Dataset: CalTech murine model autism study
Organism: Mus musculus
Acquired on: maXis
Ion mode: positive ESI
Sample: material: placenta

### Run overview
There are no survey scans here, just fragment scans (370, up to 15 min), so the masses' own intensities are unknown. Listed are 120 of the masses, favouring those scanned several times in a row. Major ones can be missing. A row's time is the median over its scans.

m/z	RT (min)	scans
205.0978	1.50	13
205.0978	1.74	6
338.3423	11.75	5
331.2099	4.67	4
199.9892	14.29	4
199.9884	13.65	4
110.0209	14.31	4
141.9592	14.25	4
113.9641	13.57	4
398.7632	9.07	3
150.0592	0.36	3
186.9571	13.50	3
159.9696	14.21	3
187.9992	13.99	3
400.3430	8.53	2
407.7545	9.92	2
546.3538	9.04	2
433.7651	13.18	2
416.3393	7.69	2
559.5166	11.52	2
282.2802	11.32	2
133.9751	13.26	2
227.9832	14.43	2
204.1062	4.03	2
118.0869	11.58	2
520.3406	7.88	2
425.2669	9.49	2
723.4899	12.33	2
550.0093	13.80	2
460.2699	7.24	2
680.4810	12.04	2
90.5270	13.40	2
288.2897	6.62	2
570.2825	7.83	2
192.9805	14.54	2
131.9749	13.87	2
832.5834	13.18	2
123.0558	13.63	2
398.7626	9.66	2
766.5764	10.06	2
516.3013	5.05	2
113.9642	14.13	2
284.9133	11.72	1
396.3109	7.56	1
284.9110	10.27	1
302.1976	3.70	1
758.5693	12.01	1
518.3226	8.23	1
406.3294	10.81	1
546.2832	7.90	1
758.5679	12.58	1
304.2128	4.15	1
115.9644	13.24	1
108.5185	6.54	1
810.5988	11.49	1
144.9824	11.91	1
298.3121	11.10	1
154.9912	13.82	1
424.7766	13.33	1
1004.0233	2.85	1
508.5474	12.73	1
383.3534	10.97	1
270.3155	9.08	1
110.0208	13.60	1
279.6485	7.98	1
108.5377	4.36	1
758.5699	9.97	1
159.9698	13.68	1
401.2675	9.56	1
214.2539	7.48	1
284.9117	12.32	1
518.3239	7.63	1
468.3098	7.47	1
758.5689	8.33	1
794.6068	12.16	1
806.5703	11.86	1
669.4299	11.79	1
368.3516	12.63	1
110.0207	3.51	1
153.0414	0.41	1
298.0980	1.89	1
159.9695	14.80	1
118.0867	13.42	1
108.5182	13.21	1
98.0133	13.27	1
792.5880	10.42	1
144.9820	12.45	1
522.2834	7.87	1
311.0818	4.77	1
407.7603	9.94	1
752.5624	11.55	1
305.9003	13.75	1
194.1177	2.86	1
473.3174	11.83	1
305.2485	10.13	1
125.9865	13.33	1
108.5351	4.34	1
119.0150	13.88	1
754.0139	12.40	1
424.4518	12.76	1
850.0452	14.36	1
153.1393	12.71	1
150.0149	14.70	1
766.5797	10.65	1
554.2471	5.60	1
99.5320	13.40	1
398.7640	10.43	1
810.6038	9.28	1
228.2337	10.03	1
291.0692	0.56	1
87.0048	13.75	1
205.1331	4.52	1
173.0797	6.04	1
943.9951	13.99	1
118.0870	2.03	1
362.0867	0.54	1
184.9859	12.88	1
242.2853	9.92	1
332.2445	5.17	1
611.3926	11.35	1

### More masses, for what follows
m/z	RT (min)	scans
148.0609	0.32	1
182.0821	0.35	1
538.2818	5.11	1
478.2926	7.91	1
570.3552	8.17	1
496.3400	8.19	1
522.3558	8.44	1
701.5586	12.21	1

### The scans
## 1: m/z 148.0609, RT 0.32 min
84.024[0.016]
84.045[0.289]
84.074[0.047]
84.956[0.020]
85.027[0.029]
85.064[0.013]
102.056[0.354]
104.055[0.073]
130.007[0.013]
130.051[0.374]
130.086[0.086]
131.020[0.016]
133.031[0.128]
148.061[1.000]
Best structure, with high confidence: glutamic acid, NC(CCC(=O)O)C(=O)O (C5H9NO4, [M+H]+). Estimated probability 0.94.
Fragment ions: 84.045 C4H6NO+; 102.056 C4H8NO2+; 130.051 C5H8NO3+; 148.061 C5H10NO4+ (precursor)
Ranked candidates for C5H9NO4 [M+H]+: glutamic acid, NC(CCC(=O)O)C(=O)O 0.94; other 0.06

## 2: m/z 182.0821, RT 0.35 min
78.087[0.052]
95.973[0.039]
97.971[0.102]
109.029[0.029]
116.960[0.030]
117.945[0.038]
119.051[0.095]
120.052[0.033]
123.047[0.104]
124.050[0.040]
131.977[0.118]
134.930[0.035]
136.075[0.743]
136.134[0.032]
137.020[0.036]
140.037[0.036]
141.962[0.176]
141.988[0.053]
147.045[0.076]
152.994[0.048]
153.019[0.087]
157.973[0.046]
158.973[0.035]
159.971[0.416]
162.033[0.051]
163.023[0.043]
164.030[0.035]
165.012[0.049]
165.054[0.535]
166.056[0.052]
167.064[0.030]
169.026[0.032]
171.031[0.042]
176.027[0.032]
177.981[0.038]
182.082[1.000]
[M+H]+ of C9H11NO3, probably Tyrosine, NC(Cc1ccc(O)cc1)C(=O)O. Estimated probability 0.89.
Fragment ions: 136.075 C8H10NO+ tyrosine immonium; 147.045 C9H7O2+; 165.054 C9H9O3+; 182.082 C9H12NO3+ (precursor)
Ranked candidates for C9H11NO3 [M+H]+: Tyrosine, NC(Cc1ccc(O)cc1)C(=O)O 0.89; other 0.11

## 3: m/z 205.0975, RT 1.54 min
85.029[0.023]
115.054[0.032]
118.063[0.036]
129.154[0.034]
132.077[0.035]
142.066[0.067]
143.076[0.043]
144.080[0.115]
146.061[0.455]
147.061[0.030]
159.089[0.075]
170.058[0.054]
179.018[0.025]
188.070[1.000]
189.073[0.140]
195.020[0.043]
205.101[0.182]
C11H12N2O2, seen as [M+H]+. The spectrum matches Tryptophan, NC(Cc1c[nH]c2ccccc12)C(=O)O (MSI level 2). The isomer O=C(O)CNCc1c[nH]c2ccccc12 fits about as well.
Fragment ions: 142.066 C10H8N+; 144.080 C10H10N+; 188.070 C11H10NO2+

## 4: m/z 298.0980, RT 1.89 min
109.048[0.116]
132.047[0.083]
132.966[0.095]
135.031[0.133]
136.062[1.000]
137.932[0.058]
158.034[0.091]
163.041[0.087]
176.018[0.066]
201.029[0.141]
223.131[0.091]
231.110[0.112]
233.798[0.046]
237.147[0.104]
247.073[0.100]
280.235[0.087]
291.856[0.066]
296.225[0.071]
Tentatively 5'-methylthioadenosine, CSCC1OC(n2cnc3c(N)ncnc32)C(O)C1O (C11H15N5O3S, [M+H]+). A better scan would help confirm this. Estimated probability 0.51.
Fragment ions: 132.047 C5H10NOS+; 135.031 C5H3N4O+; 136.062 C5H6N5+; 163.041 C6H11O3S+
Ranked candidates for C11H15N5O3S [M+H]+: 5'-methylthioadenosine, CSCC1OC(n2cnc3c(N)ncnc32)C(O)C1O 0.51; CSC1C(O)C(CO)OC1n1cnc2c(N)ncnc21 0.09; other 0.40

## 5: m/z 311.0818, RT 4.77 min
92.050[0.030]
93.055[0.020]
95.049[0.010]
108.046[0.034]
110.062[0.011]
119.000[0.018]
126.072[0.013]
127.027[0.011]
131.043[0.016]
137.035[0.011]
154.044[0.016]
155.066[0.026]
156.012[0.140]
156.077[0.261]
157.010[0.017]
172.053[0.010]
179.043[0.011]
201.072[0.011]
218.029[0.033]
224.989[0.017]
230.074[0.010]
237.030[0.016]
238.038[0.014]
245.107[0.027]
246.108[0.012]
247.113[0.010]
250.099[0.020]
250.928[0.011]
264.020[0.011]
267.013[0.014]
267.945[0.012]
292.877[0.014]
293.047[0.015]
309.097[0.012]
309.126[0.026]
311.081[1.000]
C12H14N4O4S, [M+H]+: Sulfadimethoxine or an isomer (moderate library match). c1(S(=O)(=O)Nc2cc(OC)nc(OC)n2)ccc(N)cc1.
Fragment ions: 92.050 C6H6N+; 93.055 C3H9O3+; 156.012 C6H6NO2S+; 156.077 C6H10N3O2+; 311.081 C12H15N4O4S+ (precursor)

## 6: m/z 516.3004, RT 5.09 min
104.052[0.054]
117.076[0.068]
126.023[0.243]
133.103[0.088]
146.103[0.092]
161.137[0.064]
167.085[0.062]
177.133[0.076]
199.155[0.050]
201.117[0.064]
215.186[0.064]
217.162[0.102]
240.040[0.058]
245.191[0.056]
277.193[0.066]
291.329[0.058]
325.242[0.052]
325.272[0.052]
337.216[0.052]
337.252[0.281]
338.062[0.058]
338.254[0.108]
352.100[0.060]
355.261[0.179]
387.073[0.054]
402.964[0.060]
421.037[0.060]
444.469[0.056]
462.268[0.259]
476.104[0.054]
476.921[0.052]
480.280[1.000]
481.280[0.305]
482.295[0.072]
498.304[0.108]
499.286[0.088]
Likely taurohyocholic acid, CC(CCC(=O)NCCS(=O)(=O)O)C1CCC2C3C(O)C(O)C4CC(O)CCC4(C)C3CCC12C or a close isomer (C26H45NO7S, [M+H]+). Estimated probability 0.70.
Fragment ions: 104.052 C4H10NS+; 126.023 C2H8NO3S+; 167.085 C13H11+; 217.162 C12H25OS+; 277.193 C21H25+; 325.272 C20H37O3+; 337.252 C24H33O+; 355.261 C24H35O2+; 462.268 C26H40NO4S+; 480.280 C26H42NO5S+
Ranked candidates for C26H45NO7S [M+H]+: taurohyocholic acid, CC(CCC(=O)NCCS(=O)(=O)O)C1CCC2C3C(O)C(O)C4CC(O)CCC4(C)C3CCC12C 0.22; CC(CCC(=O)NCCS(=O)(=O)O)C1CCC2C3(O)CCC4CC(O)CCC4(C)C3CC(O)C12C 0.06; other 0.72

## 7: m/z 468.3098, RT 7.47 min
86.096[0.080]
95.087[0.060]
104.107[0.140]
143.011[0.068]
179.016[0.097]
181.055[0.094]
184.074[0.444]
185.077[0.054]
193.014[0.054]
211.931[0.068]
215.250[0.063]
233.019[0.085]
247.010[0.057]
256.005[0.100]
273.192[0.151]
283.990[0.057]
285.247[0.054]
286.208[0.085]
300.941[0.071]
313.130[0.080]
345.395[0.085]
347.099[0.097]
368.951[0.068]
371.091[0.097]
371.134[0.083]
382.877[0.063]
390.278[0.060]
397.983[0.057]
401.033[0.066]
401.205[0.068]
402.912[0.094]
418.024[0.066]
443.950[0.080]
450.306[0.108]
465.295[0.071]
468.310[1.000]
LPC 14:0, C22H46NO7P, [M+H]+; lysophosphatidylcholine by its class-specific fragments. Branching and the place of the chain on the backbone are not determined.
Fragment ions: 86.096 C5H12N+; 104.107 C5H14NO+; 143.011 C2H8O5P+; 390.278 C20H41NO4P+; 468.310 C22H47NO7P+ (precursor)

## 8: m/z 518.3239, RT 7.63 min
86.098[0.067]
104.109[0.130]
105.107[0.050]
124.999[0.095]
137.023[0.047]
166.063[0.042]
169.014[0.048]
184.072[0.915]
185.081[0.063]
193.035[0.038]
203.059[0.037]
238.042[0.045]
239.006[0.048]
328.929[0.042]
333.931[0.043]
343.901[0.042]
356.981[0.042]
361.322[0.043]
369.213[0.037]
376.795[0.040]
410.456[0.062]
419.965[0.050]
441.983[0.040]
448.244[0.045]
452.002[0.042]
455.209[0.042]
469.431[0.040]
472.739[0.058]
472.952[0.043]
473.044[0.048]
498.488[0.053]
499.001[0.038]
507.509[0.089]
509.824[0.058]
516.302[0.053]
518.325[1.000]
A weak lead: LPC 18:3, C26H48NO7P, [M+H]+. Estimated probability 0.58.
Fragment ions: 124.999 C2H6O4P+; 137.023 C7H5O3+; 166.063 C5H13NO3P+; 184.072 C5H15NO4P+; 185.081 C9H13O4+; 448.244 C21H39NO7P+; 518.325 C26H49NO7P+ (precursor)

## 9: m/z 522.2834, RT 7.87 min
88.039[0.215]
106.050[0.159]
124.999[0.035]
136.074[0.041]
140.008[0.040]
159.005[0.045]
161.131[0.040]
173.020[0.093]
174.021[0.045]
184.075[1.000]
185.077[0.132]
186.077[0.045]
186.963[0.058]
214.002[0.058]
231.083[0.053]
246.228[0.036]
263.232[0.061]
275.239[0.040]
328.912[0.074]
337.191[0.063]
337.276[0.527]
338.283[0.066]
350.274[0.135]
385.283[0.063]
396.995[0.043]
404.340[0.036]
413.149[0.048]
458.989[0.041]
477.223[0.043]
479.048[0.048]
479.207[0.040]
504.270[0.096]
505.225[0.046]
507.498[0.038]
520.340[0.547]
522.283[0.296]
Likely the lipid LPS 18:2 (C24H44NO9P, [M+H]+). Estimated probability 0.86.
Fragment ions: 88.039 C3H6NO2+; 106.050 C3H8NO3+; 136.074 C8H10NO+; 159.005 C2H8O6P+; 173.020 C3H10O6P+; 184.075 C12H10NO+; 186.963 C2H4O8P+; 338.283 C17H41NO3P+; 477.223 C22H38O9P+; 504.270 C24H43NO8P+; 522.283 C24H45NO9P+ (precursor)

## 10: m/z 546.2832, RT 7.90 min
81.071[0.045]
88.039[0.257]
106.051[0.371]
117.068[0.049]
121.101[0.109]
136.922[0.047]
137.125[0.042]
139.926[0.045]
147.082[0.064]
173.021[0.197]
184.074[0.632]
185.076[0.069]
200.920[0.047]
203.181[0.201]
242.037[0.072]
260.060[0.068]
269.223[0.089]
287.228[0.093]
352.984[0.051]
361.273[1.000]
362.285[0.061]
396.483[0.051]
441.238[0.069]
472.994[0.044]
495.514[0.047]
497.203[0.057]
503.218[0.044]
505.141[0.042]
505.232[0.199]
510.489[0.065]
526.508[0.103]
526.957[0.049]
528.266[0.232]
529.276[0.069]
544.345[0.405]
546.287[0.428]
Likely the lipid LPS 20:4 (C26H44NO9P, [M+H]+). Estimated probability 0.75.
Fragment ions: 88.039 C3H6NO2+; 106.051 C3H8NO3+; 121.101 C9H13+; 173.021 C3H10O6P+; 361.273 C23H37O3+; 441.238 C23H38O6P+; 546.287 C26H45NO9P+ (precursor)

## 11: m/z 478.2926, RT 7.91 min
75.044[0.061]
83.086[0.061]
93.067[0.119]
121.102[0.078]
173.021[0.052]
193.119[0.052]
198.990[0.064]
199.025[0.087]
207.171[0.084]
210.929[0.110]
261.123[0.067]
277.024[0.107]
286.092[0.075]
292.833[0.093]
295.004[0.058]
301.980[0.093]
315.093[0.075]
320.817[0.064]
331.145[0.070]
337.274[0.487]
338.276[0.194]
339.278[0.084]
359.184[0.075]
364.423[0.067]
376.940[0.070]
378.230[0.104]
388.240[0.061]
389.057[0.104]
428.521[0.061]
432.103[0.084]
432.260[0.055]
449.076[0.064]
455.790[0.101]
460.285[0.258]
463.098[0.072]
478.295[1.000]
lysophosphatidylethanolamine; LPE 18:2; C23H44NO7P; [M+H]+.
Fragment ions: 75.044 C3H7O2+; 83.086 C6H11+; 121.102 C9H13+; 173.021 C3H10O6P+; 261.123 C12H22O4P+; 337.274 C21H37O3+; 478.295 C23H45NO7P+ (precursor)

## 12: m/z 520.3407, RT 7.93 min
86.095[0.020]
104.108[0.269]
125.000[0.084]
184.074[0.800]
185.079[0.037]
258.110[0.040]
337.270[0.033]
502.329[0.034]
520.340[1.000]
LPC 18:2, C26H50NO7P, [M+H]+; lysophosphatidylcholine by its class-specific fragments.
Fragment ions: 104.108 C5H14NO+; 125.000 C2H6O4P+; 258.110 C8H21NO6P+; 337.270 C21H37O3+; 502.329 C26H49NO6P+; 520.340 C26H51NO7P+ (precursor)

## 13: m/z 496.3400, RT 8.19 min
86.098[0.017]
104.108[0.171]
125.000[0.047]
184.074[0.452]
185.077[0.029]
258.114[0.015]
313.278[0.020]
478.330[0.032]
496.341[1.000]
Fragments are those of a lysophosphatidylcholine. Mass fits LPC 16:0, C24H50NO7P, as [M+H]+.
Fragment ions: 104.108 C5H14NO+; 125.000 C2H6O4P+; 478.330 C24H49NO6P+; 496.341 C24H51NO7P+ (precursor)

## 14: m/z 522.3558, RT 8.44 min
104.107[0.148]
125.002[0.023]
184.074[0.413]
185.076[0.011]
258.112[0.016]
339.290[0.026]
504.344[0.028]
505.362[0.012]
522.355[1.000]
[M+H]+ of LPC 18:1, C26H52NO7P (rule-based lipid annotation).
Fragment ions: 104.107 C5H14NO+; 184.074 C5H15NO4P+; 339.290 C21H39O3+; 504.344 C26H51NO6P+; 522.355 C26H53NO7P+ (precursor)

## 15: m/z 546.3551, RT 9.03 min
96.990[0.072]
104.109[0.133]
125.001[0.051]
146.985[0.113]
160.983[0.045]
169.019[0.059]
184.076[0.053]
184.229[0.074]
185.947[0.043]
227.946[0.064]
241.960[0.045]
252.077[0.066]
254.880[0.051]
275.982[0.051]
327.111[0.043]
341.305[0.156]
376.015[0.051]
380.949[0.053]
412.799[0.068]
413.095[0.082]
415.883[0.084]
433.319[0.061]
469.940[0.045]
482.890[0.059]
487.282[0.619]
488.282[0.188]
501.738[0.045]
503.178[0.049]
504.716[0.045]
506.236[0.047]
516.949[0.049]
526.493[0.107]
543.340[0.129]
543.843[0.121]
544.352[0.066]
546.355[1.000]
A weak lead: LPC 18:0, C26H54NO7P, [M+Na]+.

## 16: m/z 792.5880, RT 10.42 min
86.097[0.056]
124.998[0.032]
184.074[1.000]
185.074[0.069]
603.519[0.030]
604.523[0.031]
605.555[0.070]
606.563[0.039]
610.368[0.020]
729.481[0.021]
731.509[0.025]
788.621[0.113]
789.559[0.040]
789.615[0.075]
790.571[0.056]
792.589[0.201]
Lipid: PC O-38:6 (C46H82NO7P, [M+H]+).
Fragment ions: 86.097 C5H12N+; 184.074 C5H15NO4P+; 792.589 C46H83NO7P+ (precursor)

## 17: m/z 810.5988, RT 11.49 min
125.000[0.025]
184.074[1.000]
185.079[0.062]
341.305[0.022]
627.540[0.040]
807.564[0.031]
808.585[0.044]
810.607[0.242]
PC 38:4, C46H84NO8P, [M+H]+; phosphatidylcholine by its class-specific fragments.

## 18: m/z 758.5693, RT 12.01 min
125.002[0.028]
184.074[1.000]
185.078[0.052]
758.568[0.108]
Fragments are those of a phosphatidylcholine. Mass fits PC 34:2, C42H80NO8P, as [M+H]+.

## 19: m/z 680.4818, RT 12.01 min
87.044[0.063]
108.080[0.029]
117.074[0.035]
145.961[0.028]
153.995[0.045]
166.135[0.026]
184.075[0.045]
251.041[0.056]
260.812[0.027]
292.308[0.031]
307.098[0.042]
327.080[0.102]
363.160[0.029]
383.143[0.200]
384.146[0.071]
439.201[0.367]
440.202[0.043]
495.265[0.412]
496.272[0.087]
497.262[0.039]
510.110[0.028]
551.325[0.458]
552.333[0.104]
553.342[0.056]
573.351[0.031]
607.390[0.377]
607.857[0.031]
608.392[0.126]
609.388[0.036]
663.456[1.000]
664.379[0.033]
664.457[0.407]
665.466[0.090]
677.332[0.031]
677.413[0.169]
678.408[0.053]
Likely Tris(2,4-di-tert-butylphenyl)phosphate, CC(C)(C)c1ccc(OP(=O)(Oc2ccc(C(C)(C)C)cc2C(C)(C)C)Oc2ccc(C(C)(C)C)cc2C(C)(C)C)c(C(C)(C)C)c1 or a close isomer (C42H63O4P, [M+NH4]+). Estimated probability 0.82. Class: Organic phosphoric acids and derivatives.
Fragment ions: 184.075 C12H10NO+; 383.143 C22H24O4P+; 439.201 C26H32O4P+; 495.265 C30H40O4P+; 551.325 C34H48O4P+; 553.342 C34H50O4P+; 607.390 C38H56O4P+; 663.456 C42H64O4P+
Ranked candidates for C42H63O4P [M+NH4]+: Tris(2,4-di-tert-butylphenyl)phosphate, CC(C)(C)c1ccc(OP(=O)(Oc2ccc(C(C)(C)C)cc2C(C)(C)C)Oc2ccc(C(C)(C)C)cc2C(C)(C)C)c(C(C)(C)C)c1 0.38; other 0.62

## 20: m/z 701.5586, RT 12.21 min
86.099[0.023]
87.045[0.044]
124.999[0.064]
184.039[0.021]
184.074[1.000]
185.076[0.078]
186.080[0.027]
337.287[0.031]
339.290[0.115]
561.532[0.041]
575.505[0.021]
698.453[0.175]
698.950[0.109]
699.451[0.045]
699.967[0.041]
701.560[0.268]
[M+H]+ of SM 34:2;O2, C39H77N2O6P (rule-based lipid annotation).
Fragment ions: 87.045 C4H7O2+; 184.074 C5H15NO4P+; 701.560 C39H78N2O6P+ (precursor)

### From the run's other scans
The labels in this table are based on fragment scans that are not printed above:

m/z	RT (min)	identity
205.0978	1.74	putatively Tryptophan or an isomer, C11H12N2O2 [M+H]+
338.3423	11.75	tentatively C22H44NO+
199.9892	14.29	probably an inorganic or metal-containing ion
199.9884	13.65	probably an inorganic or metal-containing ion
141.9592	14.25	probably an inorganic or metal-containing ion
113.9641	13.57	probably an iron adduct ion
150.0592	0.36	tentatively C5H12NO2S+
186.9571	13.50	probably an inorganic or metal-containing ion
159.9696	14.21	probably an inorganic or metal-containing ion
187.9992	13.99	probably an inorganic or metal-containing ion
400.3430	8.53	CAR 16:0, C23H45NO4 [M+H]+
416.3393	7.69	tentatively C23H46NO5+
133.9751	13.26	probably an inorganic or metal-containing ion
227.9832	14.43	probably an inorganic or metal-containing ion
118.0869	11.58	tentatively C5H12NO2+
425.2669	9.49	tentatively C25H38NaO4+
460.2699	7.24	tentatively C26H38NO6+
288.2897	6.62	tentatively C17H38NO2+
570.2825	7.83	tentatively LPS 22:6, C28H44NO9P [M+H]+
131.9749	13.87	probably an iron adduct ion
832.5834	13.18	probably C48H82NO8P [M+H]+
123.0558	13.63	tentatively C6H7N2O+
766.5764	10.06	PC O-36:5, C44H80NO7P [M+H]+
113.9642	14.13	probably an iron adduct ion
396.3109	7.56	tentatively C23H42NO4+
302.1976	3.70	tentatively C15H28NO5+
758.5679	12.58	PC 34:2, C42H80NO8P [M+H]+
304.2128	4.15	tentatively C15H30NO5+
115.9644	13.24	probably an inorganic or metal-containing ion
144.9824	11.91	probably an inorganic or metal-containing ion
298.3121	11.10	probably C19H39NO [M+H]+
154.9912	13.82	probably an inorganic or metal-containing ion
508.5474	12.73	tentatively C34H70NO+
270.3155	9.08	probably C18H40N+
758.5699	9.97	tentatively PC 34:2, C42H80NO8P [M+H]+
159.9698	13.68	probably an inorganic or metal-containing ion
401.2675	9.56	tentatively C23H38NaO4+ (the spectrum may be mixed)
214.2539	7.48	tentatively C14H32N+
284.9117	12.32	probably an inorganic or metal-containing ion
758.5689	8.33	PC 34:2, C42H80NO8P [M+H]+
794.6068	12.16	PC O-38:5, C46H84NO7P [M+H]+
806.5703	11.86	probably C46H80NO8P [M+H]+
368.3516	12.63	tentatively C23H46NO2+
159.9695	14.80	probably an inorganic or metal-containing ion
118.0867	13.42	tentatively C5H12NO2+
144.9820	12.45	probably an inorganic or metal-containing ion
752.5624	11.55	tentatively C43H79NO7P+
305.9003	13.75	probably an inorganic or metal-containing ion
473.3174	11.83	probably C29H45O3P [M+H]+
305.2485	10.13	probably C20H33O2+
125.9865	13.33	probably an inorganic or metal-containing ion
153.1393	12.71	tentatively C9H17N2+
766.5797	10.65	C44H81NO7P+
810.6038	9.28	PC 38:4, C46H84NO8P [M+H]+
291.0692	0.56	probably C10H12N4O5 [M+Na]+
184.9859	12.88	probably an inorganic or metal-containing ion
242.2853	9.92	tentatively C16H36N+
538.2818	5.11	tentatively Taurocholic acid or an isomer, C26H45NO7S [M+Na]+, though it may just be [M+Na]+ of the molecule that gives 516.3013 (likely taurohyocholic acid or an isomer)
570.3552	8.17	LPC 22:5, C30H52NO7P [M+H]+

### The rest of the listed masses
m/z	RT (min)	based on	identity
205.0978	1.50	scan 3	putatively Tryptophan or an isomer, C11H12N2O2 [M+H]+
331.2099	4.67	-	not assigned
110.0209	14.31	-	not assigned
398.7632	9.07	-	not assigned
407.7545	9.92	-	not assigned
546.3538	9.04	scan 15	tentatively LPC 18:0, C26H54NO7P [M+Na]+
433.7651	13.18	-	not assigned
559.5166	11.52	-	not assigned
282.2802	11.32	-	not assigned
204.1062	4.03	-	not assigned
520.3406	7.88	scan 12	LPC 18:2, C26H50NO7P [M+H]+
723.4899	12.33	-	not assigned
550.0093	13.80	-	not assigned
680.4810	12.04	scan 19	likely Tris(2,4-di-tert-butylphenyl)phosphate or an isomer, C42H63O4P [M+NH4]+, usually a lab contaminant
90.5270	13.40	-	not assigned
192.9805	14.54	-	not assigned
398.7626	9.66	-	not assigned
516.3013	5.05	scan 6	likely taurohyocholic acid or an isomer, C26H45NO7S [M+H]+
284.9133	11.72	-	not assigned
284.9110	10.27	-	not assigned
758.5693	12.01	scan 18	PC 34:2, C42H80NO8P [M+H]+
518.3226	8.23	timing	probably [M+Na]+ of the molecule that gives 496.3400 (LPC 16:0)
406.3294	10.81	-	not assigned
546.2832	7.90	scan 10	likely LPS 20:4, C26H44NO9P [M+H]+
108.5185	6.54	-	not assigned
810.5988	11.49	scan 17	PC 38:4, C46H84NO8P [M+H]+
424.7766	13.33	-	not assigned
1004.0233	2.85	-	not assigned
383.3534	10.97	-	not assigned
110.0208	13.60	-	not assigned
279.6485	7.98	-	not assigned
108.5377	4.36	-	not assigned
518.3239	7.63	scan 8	tentatively LPC 18:3, C26H48NO7P [M+H]+
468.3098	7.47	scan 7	LPC 14:0, C22H46NO7P [M+H]+
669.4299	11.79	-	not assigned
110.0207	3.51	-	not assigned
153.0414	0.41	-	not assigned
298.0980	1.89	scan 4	tentatively 5'-methylthioadenosine, C11H15N5O3S [M+H]+
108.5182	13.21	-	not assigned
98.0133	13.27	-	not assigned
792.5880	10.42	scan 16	PC O-38:6, C46H82NO7P [M+H]+
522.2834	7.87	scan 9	likely LPS 18:2, C24H44NO9P [M+H]+
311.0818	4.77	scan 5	tentatively Sulfadimethoxine or an isomer, C12H14N4O4S [M+H]+, often an added standard
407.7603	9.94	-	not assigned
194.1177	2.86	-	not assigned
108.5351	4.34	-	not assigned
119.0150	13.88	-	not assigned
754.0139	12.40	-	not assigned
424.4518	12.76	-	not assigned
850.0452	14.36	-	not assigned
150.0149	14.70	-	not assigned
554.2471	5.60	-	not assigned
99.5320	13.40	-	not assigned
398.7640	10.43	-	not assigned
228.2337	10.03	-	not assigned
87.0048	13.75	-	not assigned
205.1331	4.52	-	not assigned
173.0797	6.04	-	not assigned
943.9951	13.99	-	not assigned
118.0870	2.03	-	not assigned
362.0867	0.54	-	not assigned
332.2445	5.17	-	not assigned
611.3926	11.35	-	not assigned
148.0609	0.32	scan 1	glutamic acid, C5H9NO4 [M+H]+
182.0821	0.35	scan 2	likely Tyrosine, C9H11NO3 [M+H]+
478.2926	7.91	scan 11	LPE 18:2, C23H44NO7P [M+H]+
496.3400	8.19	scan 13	LPC 16:0, C24H50NO7P [M+H]+
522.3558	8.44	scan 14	LPC 18:1, C26H52NO7P [M+H]+
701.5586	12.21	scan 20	SM 34:2;O2, C39H77N2O6P [M+H]+

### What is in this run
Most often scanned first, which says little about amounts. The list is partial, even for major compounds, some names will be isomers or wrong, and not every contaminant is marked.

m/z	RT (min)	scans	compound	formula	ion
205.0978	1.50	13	putatively Tryptophan or an isomer	C11H12N2O2	[M+H]+
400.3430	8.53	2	CAR 16:0	C23H45NO4	[M+H]+
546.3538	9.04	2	tentatively LPC 18:0	C26H54NO7P	[M+Na]+
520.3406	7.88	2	LPC 18:2	C26H50NO7P	[M+H]+
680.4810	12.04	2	likely Tris(2,4-di-tert-butylphenyl)phosphate or an isomer, usually a lab contaminant	C42H63O4P	[M+NH4]+
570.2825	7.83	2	tentatively LPS 22:6	C28H44NO9P	[M+H]+
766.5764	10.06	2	PC O-36:5	C44H80NO7P	[M+H]+
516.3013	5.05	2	likely taurohyocholic acid or an isomer	C26H45NO7S	[M+H]+
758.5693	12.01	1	PC 34:2	C42H80NO8P	[M+H]+
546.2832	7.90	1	likely LPS 20:4	C26H44NO9P	[M+H]+
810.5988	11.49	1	PC 38:4	C46H84NO8P	[M+H]+
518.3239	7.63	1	tentatively LPC 18:3	C26H48NO7P	[M+H]+
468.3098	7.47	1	LPC 14:0	C22H46NO7P	[M+H]+
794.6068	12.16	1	PC O-38:5	C46H84NO7P	[M+H]+
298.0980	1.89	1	tentatively 5'-methylthioadenosine	C11H15N5O3S	[M+H]+
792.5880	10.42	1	PC O-38:6	C46H82NO7P	[M+H]+
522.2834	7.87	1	likely LPS 18:2	C24H44NO9P	[M+H]+
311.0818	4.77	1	tentatively Sulfadimethoxine or an isomer, often an added standard	C12H14N4O4S	[M+H]+
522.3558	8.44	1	LPC 18:1	C26H52NO7P	[M+H]+
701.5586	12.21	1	SM 34:2;O2	C39H77N2O6P	[M+H]+
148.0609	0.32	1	glutamic acid	C5H9NO4	[M+H]+
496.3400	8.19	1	LPC 16:0	C24H50NO7P	[M+H]+
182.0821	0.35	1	likely Tyrosine	C9H11NO3	[M+H]+
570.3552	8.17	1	LPC 22:5	C30H52NO7P	[M+H]+
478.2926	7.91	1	LPE 18:2	C23H44NO7P	[M+H]+